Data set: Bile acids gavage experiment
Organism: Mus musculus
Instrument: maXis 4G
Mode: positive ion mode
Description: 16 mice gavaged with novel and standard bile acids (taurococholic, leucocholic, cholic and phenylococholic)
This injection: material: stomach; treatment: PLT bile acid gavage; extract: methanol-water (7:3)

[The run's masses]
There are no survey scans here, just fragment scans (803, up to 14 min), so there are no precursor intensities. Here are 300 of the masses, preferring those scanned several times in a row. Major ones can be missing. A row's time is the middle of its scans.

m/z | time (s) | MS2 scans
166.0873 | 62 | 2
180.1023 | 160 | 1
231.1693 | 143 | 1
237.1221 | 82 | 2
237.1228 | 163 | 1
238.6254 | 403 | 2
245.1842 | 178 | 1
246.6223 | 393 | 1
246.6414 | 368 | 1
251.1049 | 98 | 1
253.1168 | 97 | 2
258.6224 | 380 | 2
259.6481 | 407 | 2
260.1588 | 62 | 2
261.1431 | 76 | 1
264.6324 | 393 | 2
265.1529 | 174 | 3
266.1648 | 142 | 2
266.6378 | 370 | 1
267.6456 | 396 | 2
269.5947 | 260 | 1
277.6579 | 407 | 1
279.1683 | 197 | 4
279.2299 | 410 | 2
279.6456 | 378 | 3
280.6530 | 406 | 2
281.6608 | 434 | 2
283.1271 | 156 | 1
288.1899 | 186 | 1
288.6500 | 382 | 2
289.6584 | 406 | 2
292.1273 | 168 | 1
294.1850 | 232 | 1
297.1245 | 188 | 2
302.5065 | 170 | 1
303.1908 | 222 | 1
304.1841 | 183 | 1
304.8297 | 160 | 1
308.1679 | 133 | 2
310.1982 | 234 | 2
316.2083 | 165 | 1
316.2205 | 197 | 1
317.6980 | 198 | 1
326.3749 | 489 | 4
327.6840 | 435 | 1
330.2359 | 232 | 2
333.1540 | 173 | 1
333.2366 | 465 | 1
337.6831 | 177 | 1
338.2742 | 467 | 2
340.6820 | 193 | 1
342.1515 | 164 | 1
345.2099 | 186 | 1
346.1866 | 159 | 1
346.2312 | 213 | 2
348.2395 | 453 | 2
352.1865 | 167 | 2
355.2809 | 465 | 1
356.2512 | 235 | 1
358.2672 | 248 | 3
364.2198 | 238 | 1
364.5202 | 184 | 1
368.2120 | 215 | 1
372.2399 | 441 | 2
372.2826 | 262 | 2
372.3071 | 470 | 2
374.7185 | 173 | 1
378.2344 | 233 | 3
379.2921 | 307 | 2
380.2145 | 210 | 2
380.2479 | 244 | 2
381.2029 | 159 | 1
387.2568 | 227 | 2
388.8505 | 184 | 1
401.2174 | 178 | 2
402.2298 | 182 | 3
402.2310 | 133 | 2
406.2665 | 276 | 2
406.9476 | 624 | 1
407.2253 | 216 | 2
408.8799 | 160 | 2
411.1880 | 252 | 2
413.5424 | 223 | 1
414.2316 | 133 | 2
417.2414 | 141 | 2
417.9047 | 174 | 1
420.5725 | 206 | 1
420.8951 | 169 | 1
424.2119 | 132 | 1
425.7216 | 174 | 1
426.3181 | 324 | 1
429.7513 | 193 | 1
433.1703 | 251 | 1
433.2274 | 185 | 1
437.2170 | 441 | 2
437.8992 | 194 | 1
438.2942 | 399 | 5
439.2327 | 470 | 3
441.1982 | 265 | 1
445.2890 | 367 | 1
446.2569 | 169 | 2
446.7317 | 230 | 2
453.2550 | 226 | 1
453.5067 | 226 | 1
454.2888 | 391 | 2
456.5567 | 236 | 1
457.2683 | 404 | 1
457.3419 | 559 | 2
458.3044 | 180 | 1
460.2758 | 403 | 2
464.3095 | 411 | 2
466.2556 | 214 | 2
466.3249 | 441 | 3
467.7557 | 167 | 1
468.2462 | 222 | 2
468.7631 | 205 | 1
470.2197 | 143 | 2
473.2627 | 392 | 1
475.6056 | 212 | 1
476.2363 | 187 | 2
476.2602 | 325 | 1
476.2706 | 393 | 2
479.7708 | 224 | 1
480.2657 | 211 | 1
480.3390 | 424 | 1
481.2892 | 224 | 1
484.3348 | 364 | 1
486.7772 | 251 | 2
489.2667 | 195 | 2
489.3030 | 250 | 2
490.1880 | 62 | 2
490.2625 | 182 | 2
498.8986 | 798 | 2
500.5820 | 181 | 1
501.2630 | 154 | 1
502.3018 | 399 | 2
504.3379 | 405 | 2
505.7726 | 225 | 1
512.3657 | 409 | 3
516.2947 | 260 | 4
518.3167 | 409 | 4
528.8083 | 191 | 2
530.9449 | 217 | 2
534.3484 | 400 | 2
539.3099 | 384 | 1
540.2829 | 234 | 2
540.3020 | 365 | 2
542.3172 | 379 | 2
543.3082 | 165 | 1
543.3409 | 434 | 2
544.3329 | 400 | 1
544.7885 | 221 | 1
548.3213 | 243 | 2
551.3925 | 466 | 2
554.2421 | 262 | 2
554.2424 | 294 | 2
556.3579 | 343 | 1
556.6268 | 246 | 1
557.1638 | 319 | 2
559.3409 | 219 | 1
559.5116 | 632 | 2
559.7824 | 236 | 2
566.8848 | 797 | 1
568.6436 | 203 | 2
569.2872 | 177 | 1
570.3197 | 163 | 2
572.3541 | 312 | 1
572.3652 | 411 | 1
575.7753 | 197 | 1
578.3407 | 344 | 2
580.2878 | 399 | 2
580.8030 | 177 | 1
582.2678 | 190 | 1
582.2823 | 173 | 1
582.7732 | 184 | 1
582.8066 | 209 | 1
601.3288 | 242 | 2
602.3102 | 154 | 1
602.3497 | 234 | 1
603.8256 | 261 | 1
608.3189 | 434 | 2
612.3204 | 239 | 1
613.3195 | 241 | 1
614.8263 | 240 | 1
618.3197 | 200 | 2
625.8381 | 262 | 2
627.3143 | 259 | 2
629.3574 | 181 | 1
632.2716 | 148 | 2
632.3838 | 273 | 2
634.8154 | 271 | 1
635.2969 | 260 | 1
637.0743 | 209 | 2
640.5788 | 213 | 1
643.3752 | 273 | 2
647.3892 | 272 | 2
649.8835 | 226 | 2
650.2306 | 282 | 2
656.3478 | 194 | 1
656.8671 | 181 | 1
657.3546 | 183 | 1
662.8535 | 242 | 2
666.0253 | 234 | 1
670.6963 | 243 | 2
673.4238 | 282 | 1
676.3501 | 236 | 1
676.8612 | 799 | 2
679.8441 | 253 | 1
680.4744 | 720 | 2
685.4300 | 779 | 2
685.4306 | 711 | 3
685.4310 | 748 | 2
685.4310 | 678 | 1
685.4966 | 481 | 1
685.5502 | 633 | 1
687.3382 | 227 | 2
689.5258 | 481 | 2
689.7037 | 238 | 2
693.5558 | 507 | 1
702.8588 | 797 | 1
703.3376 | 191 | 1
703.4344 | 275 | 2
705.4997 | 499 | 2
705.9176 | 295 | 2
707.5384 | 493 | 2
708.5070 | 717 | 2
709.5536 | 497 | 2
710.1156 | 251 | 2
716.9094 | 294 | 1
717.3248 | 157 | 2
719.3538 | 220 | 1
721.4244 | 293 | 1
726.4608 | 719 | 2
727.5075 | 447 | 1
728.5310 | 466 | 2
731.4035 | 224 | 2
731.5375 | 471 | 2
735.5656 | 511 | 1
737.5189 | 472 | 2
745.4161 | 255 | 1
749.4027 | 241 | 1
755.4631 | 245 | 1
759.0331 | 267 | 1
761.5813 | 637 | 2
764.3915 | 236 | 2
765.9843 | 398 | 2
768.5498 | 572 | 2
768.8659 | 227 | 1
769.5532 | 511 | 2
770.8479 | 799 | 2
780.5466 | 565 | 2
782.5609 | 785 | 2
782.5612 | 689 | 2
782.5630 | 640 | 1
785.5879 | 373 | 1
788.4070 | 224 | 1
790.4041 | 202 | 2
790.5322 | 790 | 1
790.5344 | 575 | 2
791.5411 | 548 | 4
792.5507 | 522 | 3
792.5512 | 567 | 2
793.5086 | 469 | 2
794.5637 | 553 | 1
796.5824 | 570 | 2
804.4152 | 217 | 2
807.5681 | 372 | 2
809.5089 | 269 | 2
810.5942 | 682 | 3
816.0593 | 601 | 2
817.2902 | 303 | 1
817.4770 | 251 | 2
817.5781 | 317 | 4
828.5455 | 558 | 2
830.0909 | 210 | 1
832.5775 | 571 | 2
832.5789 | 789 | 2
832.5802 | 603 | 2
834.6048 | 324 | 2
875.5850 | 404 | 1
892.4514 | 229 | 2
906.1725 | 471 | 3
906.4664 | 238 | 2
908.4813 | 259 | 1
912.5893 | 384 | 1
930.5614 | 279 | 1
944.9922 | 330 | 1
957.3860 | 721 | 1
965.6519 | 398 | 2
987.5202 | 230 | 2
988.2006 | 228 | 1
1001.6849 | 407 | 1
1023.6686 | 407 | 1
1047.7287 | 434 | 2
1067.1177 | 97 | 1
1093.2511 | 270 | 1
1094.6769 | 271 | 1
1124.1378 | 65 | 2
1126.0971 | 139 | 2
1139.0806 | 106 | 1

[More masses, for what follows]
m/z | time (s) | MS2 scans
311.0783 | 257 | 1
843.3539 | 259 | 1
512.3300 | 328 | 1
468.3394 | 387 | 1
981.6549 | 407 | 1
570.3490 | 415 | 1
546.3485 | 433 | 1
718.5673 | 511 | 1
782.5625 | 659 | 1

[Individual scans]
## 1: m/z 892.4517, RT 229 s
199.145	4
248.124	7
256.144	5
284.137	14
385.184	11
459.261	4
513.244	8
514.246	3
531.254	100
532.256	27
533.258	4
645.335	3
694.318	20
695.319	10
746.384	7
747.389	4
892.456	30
[M+H]+ of C44H61N9O11; probably CC(C)C(N)C(=O)NC(C(=O)NC(Cc1ccc(O)cc1)C(=O)N1CCCC1C(=O)NC(Cc1c[nH]c2ccccc12)C(=O)NC(C(=O)NC(CCC(N)=O)C(=O)O)C(C)O)C(C)C or a near isomer.
Annotated peaks: 256.144 C15H18N3O+ | 892.456 C44H62N9O11+ precursor

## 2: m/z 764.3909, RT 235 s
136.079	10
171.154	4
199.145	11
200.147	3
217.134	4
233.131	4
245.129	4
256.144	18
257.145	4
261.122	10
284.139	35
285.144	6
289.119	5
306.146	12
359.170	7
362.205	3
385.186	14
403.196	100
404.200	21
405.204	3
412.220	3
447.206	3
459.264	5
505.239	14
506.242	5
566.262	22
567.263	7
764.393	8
[M+H]+ of C39H53N7O9; probably CC(C)C(N)C(=O)NC(C(=O)NC(Cc1ccc(O)cc1)C(=O)N1CCCC1C(=O)NC(Cc1c[nH]c2ccccc12)C(=O)NC(C(=O)O)C(C)O)C(C)C or a near isomer.
Annotated peaks: 199.145 C10H19N2O2+ | 217.134 C13H17N2O+ | 245.129 C14H17N2O2+ | 256.144 C15H18N3O+ | 284.139 C16H18N3O2+ | 505.239 C23H33N6O7+ | 566.262 C29H36N5O7+ | 764.393 C39H54N7O9+ precursor

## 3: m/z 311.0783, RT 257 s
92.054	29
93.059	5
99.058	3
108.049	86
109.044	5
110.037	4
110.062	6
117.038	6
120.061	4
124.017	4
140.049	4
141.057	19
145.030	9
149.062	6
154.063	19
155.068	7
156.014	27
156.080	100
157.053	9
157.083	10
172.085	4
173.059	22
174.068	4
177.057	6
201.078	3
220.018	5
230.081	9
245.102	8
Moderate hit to Sulfadimethoxine, COc1cc(NS(=O)(=O)c2ccc(N)cc2)nc(OC)n1; C12H14N4O4S as [M+H]+. The formula is firmer than the structure. Ambiguous: Sulfadoxine (COc1ncnc(NS(=O)(=O)c2ccc(N)cc2)c1OC) fits too.
Annotated peaks: 92.054 C3H10NS+ | 108.049 C3H10NOS+ | 141.057 C10H7N+• | 154.063 C8H10O3+• | 156.080 C11H10N+ | 245.102 C12H13N4O2+ (H2O2S lost)

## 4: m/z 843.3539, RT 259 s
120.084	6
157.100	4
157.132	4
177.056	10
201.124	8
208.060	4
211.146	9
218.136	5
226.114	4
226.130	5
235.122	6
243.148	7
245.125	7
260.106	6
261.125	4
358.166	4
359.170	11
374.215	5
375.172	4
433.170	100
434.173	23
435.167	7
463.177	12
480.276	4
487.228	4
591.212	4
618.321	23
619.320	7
[2M+Na]+ of C23H26N2O5; best candidate, uncertain: COc1cc(C=CC(=O)NCCCCNC(=O)C=Cc2ccc(O)cc2)ccc1O. This ion alone may not settle the call.
Annotated peaks: 177.056 C10H9O3+ | 208.060 C10H10NO4+ | 226.130 C8H20NO6+

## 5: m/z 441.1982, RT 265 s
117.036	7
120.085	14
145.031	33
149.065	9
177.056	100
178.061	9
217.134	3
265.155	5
[M+H]+ of C24H28N2O6, probably Diferuloyl putrescine, COc1cc(C=CC(=O)NCCCCNC(=O)C=Cc2ccc(O)c(OC)c2)ccc1O. This scan alone may not settle the call.
Annotated peaks: 177.056 C10H9O3+ feruloyl acylium | 265.155 C14H21N2O3+ (*NCCCCNC(=O)C=Cc1ccc(O)c(OC)c1)
Structure candidates for C24H28N2O6 [M+H]+, most likely first: 75% Diferuloyl putrescine, COc1cc(C=CC(=O)NCCCCNC(=O)C=Cc2ccc(O)c(OC)c2)ccc1O | 25% something else

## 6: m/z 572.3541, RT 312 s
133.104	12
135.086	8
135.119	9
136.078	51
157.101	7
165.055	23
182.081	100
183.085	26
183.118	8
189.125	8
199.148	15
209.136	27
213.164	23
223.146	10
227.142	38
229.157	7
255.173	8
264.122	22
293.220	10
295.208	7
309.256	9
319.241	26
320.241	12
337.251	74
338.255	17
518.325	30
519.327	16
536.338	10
C33H49NO7, seen as [M+H]+. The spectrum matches Tyr-CA, OC1CC2C(C(O)CC3CC(O)CCC32C)C2CCC(C(C)CCC(=O)NC(Cc3ccc(O)cc3)C(=O)O)C12C (MSI level 2).
Annotated peaks: 157.101 C12H13+ | 165.055 C9H9O3+ (*C(Cc1ccc(O)cc1)C(=O)O) | 182.081 C9H12NO3+ (*NC(Cc1ccc(O)cc1)C(=O)O) | 199.148 C15H19+ | 213.164 C16H21+ | 227.142 C16H19O+ | 255.173 C18H23O+ | 264.122 C14H18NO4+ (*C(C)CCC(=O)NC(Cc1ccc(O)cc1)C(=O)O) | 295.208 C21H27O+ | 309.256 C23H33+ | 319.241 C24H31+ | 337.251 C24H33O+ | 536.338 C33H46NO5+ (2 H2O lost)

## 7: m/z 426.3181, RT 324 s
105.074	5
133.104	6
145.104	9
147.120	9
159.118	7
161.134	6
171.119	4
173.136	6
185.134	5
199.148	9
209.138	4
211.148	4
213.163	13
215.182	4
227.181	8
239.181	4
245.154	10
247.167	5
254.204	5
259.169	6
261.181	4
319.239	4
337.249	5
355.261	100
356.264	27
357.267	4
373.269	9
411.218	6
[M+NH4]+ of C24H40O5; probably cholic acid, CC(CCC(=O)O)C1CCC2C3C(O)CC4CC(O)CCC4(C)C3CC(O)C12C or a near isomer. This scan alone may not settle the call.
Annotated peaks: 159.118 C12H15+ | 161.134 C12H17+ | 199.148 C15H19+ | 211.148 C16H19+ | 213.163 C16H21+ | 227.181 C17H23+ | 355.261 C24H35O2+
Structure candidates for C24H40O5 [M+NH4]+, most likely first: 35% cholic acid, CC(CCC(=O)O)C1CCC2C3C(O)CC4CC(O)CCC4(C)C3CC(O)C12C | 13% Muricholic acid, CC(CCC(=O)O)C1CCC2C3C(O)C(O)C4CC(O)CCC4(C)C3CCC12C | 5% 1,3,12-Trihydroxycholan-24-oic acid, CC(CCC(=O)O)C1CCC2C3CCC4CC(O)CC(O)C4(C)C3CC(O)C12C | 3% 1beta,3alpha,7alpha-Trihydroxy-5beta-cholan-24-oic Acid, CC(CCC(=O)O)C1CCC2C3C(O)CC4CC(O)CC(O)C4(C)C3CCC12C | 3% avicholic acid, CC(CCC(=O)O)C1C(O)CC2C3C(O)CC4CC(O)CCC4(C)C3CCC21C | 41% something else

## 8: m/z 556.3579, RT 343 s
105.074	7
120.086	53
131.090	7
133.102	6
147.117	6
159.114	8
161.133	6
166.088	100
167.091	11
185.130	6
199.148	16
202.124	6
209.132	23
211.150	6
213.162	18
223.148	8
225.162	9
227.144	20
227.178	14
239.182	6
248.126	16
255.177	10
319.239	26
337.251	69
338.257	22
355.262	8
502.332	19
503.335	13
C33H49NO6, seen as [M+H]+. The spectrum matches Phe-CA, CC(CCC(=O)NC(Cc1ccccc1)C(=O)O)C1CCC2C3C(O)CC4CC(O)CCC4(C)C3CC(O)C12C (MSI level 2).
Annotated peaks: 133.102 C10H13+ | 147.117 C11H15+ | 161.133 C12H17+ | 166.088 C9H12NO2+ (*NC(Cc1ccccc1)C(=O)O) | 199.148 C15H19+ | 202.124 C13H16NO+ | 209.132 C16H17+ | 211.150 C16H19+ | 223.148 C17H19+ | 227.144 C16H19O+ | 227.178 C17H23+ | 239.182 C18H23+ | 337.251 C24H33O+ | 355.262 C24H35O2+ | 502.332 C33H44NO3+ (3 H2O lost) | 503.335 C30H47O6+ (C3H3N lost)

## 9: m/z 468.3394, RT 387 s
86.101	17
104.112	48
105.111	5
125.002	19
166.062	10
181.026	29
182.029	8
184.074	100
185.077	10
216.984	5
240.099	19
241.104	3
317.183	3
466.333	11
Tentatively the lipid LPC O-15:0 (C23H50NO6P, [M+H]+).
Annotated peaks: 166.062 C5H13NO3P+ | 181.026 C5H10O5P+ | 184.074 C5H15NO4P+ | 240.099 C8H19NO5P+

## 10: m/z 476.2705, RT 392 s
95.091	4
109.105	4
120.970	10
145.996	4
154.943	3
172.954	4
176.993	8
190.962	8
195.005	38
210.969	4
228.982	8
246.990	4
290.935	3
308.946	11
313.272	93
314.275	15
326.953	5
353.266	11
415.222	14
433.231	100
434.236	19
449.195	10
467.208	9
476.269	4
Tentative: LPE 16:0 (C21H44NO7P, [M+Na]+). Branching and the place of the chain on the backbone are not determined.
Annotated peaks: 120.970 C2H2O4P+ | 176.993 C3H7NaO5P+ | 313.272 C19H37O3+ | 353.266 C19H38NaO4+ | 415.222 C19H37NaO6P+ (C2H7NO lost) | 433.231 C19H39NaO7P+ (C2H5N lost)

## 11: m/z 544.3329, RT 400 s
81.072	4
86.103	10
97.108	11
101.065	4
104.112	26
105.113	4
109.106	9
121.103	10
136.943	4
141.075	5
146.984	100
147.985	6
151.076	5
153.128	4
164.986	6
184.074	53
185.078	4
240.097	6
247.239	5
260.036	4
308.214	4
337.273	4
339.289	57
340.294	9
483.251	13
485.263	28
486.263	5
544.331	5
Tentatively the lipid LPC 18:1 (C26H52NO7P, [M+Na]+).
Annotated peaks: 146.984 C4H4O4P+ | 151.076 C9H11O2+ | 485.263 C23H43NaO7P+ (C3H9N lost) | 486.263 C22H42NNaO7P+ (C4H10 lost)

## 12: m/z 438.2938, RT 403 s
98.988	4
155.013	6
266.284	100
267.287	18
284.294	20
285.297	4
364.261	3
C21H44NO6P, seen as [M+H]+: LPE O-16:1.
Annotated peaks: 266.284 C18H36N+ | 284.294 C18H38NO+ | 364.261 C18H39NO4P+ (C3H6O2 lost)

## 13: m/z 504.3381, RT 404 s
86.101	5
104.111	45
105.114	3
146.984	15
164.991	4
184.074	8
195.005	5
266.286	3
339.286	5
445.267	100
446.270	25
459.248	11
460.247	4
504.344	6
Tentatively the lipid LPC O-16:0 (C24H52NO6P, [M+Na]+).
Annotated peaks: 146.984 C4H4O4P+ | 339.286 C19H40NaO3+ | 445.267 C21H43NaO6P+ (C3H9N lost) | 504.344 C24H52NNaO6P+ precursor

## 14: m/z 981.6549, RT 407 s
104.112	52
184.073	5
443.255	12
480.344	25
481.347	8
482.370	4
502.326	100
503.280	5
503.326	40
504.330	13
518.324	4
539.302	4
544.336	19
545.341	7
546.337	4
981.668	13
Tentatively the lipid LPC O-16:1 (C24H50NO6P, [2M+Na]+). This ion alone may not settle the call.

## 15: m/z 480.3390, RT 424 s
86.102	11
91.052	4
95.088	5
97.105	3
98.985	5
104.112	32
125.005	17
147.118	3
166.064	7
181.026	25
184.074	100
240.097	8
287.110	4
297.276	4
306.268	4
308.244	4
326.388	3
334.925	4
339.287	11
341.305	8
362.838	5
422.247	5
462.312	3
Tentatively the lipid LPC O-16:1 (C24H50NO6P, [M+H]+). This scan alone may not settle the call.
Annotated peaks: 98.985 H4O4P+ | 166.064 C5H13NO3P+ | 181.026 C5H10O5P+ | 184.074 C5H15NO4P+ | 341.305 C21H41O3+

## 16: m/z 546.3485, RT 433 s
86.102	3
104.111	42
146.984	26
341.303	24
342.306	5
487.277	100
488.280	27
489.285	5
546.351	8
Lipid LPC 18:0 (C26H54NO7P, [M+Na]+), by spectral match. Branching and the place of the chain on the backbone are not determined.
Annotated peaks: 146.984 C4H4O4P+ | 341.303 C21H41O3+ | 487.277 C23H45NaO7P+ (C3H9N lost) | 546.351 C26H54NNaO7P+ precursor

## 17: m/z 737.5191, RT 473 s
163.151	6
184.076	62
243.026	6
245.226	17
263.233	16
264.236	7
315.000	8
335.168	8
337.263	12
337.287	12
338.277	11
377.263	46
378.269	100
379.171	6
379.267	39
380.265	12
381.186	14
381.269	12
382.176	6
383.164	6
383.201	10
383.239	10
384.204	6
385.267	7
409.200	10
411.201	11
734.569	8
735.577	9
Tentatively the lipid SM 36:6;O3 (C41H73N2O7P, [M+H]+).
Annotated peaks: 184.076 C12H10NO+ | 245.226 C18H29+ | 263.233 C13H31N2O3+ | 381.186 C27H25O2+ | 382.176 C19H29NO5P+ | 383.239 C28H31O+

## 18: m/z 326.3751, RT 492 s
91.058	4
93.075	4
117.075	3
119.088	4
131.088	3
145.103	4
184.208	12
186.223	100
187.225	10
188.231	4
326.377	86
[M]+ of C22H48N; a weak lead is Didecyl-dimethylammonium, CCCCCCCCCC[N+](C)(C)CCCCCCCCCC or something close to it.
Annotated peaks: 186.223 C12H28N+ | 326.377 C22H48N+ precursor

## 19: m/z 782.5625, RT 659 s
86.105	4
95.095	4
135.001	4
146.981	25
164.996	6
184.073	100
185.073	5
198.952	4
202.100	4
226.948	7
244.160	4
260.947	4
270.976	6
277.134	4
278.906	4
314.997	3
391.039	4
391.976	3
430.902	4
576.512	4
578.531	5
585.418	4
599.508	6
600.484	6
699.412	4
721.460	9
Likely the lipid PC 36:4 (C44H80NO8P, [M+H]+).
Annotated peaks: 164.996 C4H6O5P+ | 184.073 C5H15NO4P+

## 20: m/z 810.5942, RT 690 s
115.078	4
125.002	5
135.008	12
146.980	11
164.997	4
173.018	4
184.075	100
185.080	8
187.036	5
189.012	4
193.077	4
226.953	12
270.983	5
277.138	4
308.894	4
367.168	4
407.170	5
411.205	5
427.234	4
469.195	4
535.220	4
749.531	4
Lipid PC 38:4 (C46H84NO8P, [M+H]+); chains and positions are not fixed.
Annotated peaks: 187.036 C4H12O6P+

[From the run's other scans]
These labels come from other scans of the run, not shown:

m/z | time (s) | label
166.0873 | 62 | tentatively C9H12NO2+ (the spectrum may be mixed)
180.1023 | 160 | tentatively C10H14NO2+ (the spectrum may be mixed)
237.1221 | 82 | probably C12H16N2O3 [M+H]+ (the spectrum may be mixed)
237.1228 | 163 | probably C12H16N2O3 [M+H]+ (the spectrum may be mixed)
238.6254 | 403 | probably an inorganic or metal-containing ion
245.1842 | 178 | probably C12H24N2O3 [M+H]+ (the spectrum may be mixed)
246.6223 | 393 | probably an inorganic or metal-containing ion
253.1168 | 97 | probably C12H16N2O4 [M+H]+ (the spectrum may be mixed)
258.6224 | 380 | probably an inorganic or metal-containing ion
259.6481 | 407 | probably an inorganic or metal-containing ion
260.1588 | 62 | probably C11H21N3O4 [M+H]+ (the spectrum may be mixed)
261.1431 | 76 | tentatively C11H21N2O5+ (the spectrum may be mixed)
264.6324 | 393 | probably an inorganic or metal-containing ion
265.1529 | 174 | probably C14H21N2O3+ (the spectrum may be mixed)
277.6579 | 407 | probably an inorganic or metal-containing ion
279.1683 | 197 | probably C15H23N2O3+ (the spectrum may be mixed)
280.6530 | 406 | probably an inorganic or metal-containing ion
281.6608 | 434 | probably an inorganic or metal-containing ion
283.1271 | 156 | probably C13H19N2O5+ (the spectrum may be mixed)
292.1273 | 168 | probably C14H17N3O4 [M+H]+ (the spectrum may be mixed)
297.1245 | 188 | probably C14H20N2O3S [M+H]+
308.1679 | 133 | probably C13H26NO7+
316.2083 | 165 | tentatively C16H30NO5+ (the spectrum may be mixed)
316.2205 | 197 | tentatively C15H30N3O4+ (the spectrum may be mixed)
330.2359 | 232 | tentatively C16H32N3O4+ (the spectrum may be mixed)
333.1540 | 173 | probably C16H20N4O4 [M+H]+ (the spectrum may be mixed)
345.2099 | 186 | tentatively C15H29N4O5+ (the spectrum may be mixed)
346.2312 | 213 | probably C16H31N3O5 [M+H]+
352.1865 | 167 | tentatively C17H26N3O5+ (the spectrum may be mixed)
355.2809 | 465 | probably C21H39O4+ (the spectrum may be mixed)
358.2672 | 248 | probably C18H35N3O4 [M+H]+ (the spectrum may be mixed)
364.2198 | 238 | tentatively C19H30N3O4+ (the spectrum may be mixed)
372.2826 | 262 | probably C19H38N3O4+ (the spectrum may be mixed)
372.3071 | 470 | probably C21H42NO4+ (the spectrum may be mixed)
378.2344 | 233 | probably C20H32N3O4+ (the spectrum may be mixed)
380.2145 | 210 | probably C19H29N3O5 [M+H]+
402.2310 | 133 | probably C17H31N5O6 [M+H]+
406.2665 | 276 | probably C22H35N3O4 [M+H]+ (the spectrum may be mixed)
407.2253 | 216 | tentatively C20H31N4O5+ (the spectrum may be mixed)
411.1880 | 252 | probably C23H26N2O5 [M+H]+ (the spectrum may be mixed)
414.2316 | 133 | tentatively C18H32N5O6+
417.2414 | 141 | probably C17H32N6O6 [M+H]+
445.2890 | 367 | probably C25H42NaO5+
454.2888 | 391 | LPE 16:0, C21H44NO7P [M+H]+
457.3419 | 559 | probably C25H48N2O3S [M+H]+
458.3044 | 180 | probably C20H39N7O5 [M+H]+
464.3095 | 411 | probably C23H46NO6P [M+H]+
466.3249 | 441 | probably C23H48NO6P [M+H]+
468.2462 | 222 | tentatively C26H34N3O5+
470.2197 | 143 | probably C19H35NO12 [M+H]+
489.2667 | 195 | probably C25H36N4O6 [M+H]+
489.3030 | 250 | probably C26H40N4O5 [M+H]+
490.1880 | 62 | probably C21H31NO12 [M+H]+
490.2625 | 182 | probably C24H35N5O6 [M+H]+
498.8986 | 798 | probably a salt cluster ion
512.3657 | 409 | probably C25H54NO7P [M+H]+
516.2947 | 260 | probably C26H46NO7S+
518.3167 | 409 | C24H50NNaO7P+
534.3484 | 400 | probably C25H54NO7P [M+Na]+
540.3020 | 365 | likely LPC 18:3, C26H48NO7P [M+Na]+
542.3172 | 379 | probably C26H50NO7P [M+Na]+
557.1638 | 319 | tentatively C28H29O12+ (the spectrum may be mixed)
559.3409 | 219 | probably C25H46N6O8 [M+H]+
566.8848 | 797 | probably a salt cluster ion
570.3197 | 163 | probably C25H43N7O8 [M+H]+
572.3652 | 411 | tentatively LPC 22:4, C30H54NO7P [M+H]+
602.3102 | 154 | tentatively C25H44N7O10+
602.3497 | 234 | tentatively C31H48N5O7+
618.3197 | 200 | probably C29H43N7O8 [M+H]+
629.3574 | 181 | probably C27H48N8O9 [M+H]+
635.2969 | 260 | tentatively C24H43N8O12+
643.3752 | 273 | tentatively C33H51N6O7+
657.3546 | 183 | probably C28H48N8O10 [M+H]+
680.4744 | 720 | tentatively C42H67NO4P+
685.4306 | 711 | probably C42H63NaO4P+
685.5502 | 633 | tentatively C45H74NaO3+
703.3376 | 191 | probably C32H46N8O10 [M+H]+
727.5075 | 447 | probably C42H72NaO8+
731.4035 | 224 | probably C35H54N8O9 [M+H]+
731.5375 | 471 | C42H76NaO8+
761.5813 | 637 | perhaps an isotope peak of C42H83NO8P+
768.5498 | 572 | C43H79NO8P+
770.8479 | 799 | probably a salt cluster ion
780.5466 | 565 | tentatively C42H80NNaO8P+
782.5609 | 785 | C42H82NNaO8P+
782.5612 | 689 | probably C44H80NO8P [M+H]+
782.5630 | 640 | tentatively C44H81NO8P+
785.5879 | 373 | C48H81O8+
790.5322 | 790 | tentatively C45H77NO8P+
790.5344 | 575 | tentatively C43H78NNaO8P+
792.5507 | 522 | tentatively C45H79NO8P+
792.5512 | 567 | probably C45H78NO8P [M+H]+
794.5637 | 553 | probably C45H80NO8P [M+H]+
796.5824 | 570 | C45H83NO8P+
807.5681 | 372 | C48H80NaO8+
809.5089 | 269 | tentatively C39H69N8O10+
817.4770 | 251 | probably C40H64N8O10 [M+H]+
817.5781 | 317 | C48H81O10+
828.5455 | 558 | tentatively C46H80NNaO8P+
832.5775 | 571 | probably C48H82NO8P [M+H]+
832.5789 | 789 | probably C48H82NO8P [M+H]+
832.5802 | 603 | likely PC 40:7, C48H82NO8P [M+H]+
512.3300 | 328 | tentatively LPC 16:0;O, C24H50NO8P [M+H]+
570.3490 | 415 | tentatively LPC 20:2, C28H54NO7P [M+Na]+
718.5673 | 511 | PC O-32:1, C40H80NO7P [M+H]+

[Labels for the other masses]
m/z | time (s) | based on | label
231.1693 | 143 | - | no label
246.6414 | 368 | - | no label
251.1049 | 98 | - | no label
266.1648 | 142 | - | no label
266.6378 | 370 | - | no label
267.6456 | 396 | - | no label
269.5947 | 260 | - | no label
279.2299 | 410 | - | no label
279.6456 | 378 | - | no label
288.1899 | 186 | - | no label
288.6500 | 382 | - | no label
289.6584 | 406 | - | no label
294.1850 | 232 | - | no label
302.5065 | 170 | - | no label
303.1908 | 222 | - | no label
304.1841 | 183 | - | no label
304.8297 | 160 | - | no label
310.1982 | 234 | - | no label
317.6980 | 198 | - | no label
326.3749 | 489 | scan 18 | tentatively Didecyl-dimethylammonium or an isomer, C22H48N [M]+, usually a lab contaminant
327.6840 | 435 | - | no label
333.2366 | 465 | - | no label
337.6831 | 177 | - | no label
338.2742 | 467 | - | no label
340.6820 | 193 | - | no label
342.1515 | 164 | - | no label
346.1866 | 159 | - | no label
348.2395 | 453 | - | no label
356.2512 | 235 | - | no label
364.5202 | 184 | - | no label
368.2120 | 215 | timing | probably [M+Na]+ of the molecule that gives 346.2312 (C16H31N3O5)
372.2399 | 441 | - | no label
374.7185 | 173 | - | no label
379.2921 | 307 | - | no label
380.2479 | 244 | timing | probably [M+Na]+ of the molecule that gives 358.2672 (C18H35N3O4)
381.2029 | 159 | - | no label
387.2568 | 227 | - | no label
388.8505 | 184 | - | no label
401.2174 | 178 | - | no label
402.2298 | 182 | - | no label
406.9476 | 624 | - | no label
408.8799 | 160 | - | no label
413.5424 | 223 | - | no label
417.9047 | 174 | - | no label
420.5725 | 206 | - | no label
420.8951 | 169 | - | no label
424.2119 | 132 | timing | probably [M+Na]+ of the molecule that gives 402.2310 (C17H31N5O6)
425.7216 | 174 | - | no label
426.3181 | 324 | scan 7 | likely cholic acid or an isomer, C24H40O5 [M+NH4]+
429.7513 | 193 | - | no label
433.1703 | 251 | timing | probably [M+Na]+ of the molecule that gives 411.1880 (C23H26N2O5)
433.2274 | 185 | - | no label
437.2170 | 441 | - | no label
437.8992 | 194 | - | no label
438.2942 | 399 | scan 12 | putatively LPE O-16:1, C21H44NO6P [M+H]+
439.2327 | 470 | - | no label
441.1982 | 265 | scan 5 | likely Diferuloyl putrescine, C24H28N2O6 [M+H]+
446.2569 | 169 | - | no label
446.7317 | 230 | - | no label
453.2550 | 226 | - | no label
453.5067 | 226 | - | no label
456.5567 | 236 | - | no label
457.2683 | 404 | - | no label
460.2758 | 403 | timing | probably [M+Na]+ of the molecule that gives 438.2942 (putatively LPE O-16:1)
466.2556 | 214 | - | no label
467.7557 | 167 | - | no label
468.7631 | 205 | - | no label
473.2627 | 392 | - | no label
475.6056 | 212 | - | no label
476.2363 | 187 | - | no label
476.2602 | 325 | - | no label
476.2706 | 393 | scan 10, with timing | probably [M+Na]+ of the molecule that gives 454.2888 (LPE 16:0)
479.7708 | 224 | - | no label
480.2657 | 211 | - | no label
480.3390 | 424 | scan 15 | tentatively LPC O-16:1, C24H50NO6P [M+H]+
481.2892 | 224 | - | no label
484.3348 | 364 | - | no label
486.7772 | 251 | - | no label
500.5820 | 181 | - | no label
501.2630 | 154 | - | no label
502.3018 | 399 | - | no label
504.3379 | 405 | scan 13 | tentatively LPC O-16:0, C24H52NO6P [M+Na]+
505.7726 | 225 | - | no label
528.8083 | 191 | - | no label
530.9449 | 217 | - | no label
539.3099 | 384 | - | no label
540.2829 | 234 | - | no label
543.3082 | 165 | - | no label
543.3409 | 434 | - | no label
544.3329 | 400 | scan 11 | tentatively LPC 18:1, C26H52NO7P [M+Na]+
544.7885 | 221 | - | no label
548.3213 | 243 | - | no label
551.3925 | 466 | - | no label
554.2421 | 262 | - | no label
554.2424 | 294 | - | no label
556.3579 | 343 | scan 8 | putatively Phe-CA, C33H49NO6 [M+H]+
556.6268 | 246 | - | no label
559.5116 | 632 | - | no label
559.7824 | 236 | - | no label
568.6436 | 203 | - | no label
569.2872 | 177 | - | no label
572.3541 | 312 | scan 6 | putatively Tyr-CA, C33H49NO7 [M+H]+
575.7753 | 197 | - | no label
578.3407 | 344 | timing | probably [M+Na]+ of the molecule that gives 556.3579 (putatively Phe-CA)
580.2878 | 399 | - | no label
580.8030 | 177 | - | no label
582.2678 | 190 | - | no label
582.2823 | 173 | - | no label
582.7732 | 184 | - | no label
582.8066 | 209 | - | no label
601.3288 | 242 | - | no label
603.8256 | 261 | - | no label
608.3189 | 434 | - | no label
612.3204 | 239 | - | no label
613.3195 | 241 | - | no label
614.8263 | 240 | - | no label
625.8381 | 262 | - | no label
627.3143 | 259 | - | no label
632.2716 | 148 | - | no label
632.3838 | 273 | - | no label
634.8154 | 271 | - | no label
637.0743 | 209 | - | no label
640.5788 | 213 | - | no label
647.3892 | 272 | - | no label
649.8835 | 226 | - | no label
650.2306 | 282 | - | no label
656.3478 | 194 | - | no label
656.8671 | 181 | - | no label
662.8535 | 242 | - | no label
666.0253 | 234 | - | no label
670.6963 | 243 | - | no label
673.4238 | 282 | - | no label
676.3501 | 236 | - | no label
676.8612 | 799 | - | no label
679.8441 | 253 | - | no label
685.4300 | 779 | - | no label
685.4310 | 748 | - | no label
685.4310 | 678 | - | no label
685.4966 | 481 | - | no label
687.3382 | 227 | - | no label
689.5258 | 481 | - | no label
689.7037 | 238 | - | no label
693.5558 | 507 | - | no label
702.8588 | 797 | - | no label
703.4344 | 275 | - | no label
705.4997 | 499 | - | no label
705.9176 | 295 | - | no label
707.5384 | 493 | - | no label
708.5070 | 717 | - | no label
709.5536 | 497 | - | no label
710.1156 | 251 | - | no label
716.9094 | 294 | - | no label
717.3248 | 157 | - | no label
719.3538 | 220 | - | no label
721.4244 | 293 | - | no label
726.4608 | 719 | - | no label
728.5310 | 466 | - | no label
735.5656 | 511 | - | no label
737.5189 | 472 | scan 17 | tentatively SM 36:6;O3, C41H73N2O7P [M+H]+
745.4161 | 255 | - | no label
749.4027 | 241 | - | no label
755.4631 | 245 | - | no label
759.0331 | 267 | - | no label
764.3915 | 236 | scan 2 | likely CC(C)C(N)C(=O)NC(C(=O)NC(Cc1ccc(O)cc1)C(=O)N1CCCC1C(=O)NC(Cc1c[nH]c2ccccc12)C(=O)NC(C(=O)O)C(C)O)C(C)C or an isomer, C39H53N7O9 [M+H]+
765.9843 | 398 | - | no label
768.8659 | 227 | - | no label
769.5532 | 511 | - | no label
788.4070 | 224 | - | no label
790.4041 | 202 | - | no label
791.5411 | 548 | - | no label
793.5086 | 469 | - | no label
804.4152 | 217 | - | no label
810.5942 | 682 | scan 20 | PC 38:4, C46H84NO8P [M+H]+
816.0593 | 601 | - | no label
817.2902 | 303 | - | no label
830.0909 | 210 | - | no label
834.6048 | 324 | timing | probably [2M+NH4]+ of the molecule that gives 426.3181 (likely cholic acid or an isomer)
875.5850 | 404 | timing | probably [2M+H]+ of the molecule that gives 438.2942 (putatively LPE O-16:1)
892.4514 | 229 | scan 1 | likely CC(C)C(N)C(=O)NC(C(=O)NC(Cc1ccc(O)cc1)C(=O)N1CCCC1C(=O)NC(Cc1c[nH]c2ccccc12)C(=O)NC(C(=O)NC(CCC(N)=O)C(=O)O)C(C)O)C(C)C or an isomer, C44H61N9O11 [M+H]+
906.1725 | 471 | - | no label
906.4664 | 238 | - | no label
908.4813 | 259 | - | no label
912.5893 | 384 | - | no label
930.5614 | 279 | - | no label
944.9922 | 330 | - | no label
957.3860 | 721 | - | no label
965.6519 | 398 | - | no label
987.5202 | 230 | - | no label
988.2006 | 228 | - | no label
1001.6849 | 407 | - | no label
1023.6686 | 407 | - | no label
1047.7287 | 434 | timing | probably [2M+H]+ of the molecule that gives 546.3485 (putatively LPC 18:0)
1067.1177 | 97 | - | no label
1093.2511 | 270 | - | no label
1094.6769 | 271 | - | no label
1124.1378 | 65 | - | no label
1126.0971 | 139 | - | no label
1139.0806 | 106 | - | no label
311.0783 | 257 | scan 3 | tentatively Sulfadimethoxine or an isomer, C12H14N4O4S [M+H]+, often an added standard
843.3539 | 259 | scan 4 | tentatively COc1cc(C=CC(=O)NCCCCNC(=O)C=Cc2ccc(O)cc2)ccc1O, C23H26N2O5 [2M+Na]+
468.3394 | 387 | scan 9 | tentatively LPC O-15:0, C23H50NO6P [M+H]+
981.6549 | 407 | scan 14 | tentatively LPC O-16:1, C24H50NO6P [2M+Na]+
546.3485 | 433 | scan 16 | putatively LPC 18:0, C26H54NO7P [M+Na]+
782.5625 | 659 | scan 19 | likely PC 36:4, C44H80NO8P [M+H]+

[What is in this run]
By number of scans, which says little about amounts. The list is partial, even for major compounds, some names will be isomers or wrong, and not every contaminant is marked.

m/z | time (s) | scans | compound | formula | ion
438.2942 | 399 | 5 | putatively LPE O-16:1 | C21H44NO6P | [M+H]+
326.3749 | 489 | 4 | tentatively Didecyl-dimethylammonium or an isomer, usually a lab contaminant | C22H48N | [M]+
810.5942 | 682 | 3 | PC 38:4 | C46H84NO8P | [M+H]+
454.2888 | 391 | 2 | LPE 16:0 | C21H44NO7P | [M+H]+
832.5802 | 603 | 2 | likely PC 40:7 | C48H82NO8P | [M+H]+
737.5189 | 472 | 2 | tentatively SM 36:6;O3 | C41H73N2O7P | [M+H]+
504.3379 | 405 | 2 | tentatively LPC O-16:0 | C24H52NO6P | [M+Na]+
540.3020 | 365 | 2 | likely LPC 18:3 | C26H48NO7P | [M+Na]+
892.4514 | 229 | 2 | likely CC(C)C(N)C(=O)NC(C(=O)NC(Cc1ccc(O)cc1)C(=O)N1CCCC1C(=O)NC(Cc1c[nH]c2ccccc12)C(=O)NC(C(=O)NC(CCC(N)=O)C(=O)O)C(C)O)C(C)C or an isomer | C44H61N9O11 | [M+H]+
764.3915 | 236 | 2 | likely CC(C)C(N)C(=O)NC(C(=O)NC(Cc1ccc(O)cc1)C(=O)N1CCCC1C(=O)NC(Cc1c[nH]c2ccccc12)C(=O)NC(C(=O)O)C(C)O)C(C)C or an isomer | C39H53N7O9 | [M+H]+
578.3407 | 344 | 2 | putatively Phe-CA | C33H49NO6 | probably [M+Na]+
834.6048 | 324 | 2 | likely cholic acid or an isomer | C24H40O5 | probably [2M+NH4]+
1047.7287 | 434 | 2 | putatively LPC 18:0 | C26H54NO7P | probably [2M+H]+
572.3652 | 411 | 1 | tentatively LPC 22:4 | C30H54NO7P | [M+H]+
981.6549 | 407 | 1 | tentatively LPC O-16:1 | C24H50NO6P | [2M+Na]+
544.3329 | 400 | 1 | tentatively LPC 18:1 | C26H52NO7P | [M+Na]+
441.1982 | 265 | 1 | likely Diferuloyl putrescine | C24H28N2O6 | [M+H]+
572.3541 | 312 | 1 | putatively Tyr-CA | C33H49NO7 | [M+H]+
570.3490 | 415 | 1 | tentatively LPC 20:2 | C28H54NO7P | [M+Na]+
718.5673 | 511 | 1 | PC O-32:1 | C40H80NO7P | [M+H]+
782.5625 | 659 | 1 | likely PC 36:4 | C44H80NO8P | [M+H]+
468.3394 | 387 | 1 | tentatively LPC O-15:0 | C23H50NO6P | [M+H]+
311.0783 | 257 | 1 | tentatively Sulfadimethoxine or an isomer, often an added standard | C12H14N4O4S | [M+H]+
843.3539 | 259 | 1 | tentatively COc1cc(C=CC(=O)NCCCCNC(=O)C=Cc2ccc(O)cc2)ccc1O | C23H26N2O5 | [2M+Na]+
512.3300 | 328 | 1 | tentatively LPC 16:0;O | C24H50NO8P | [M+H]+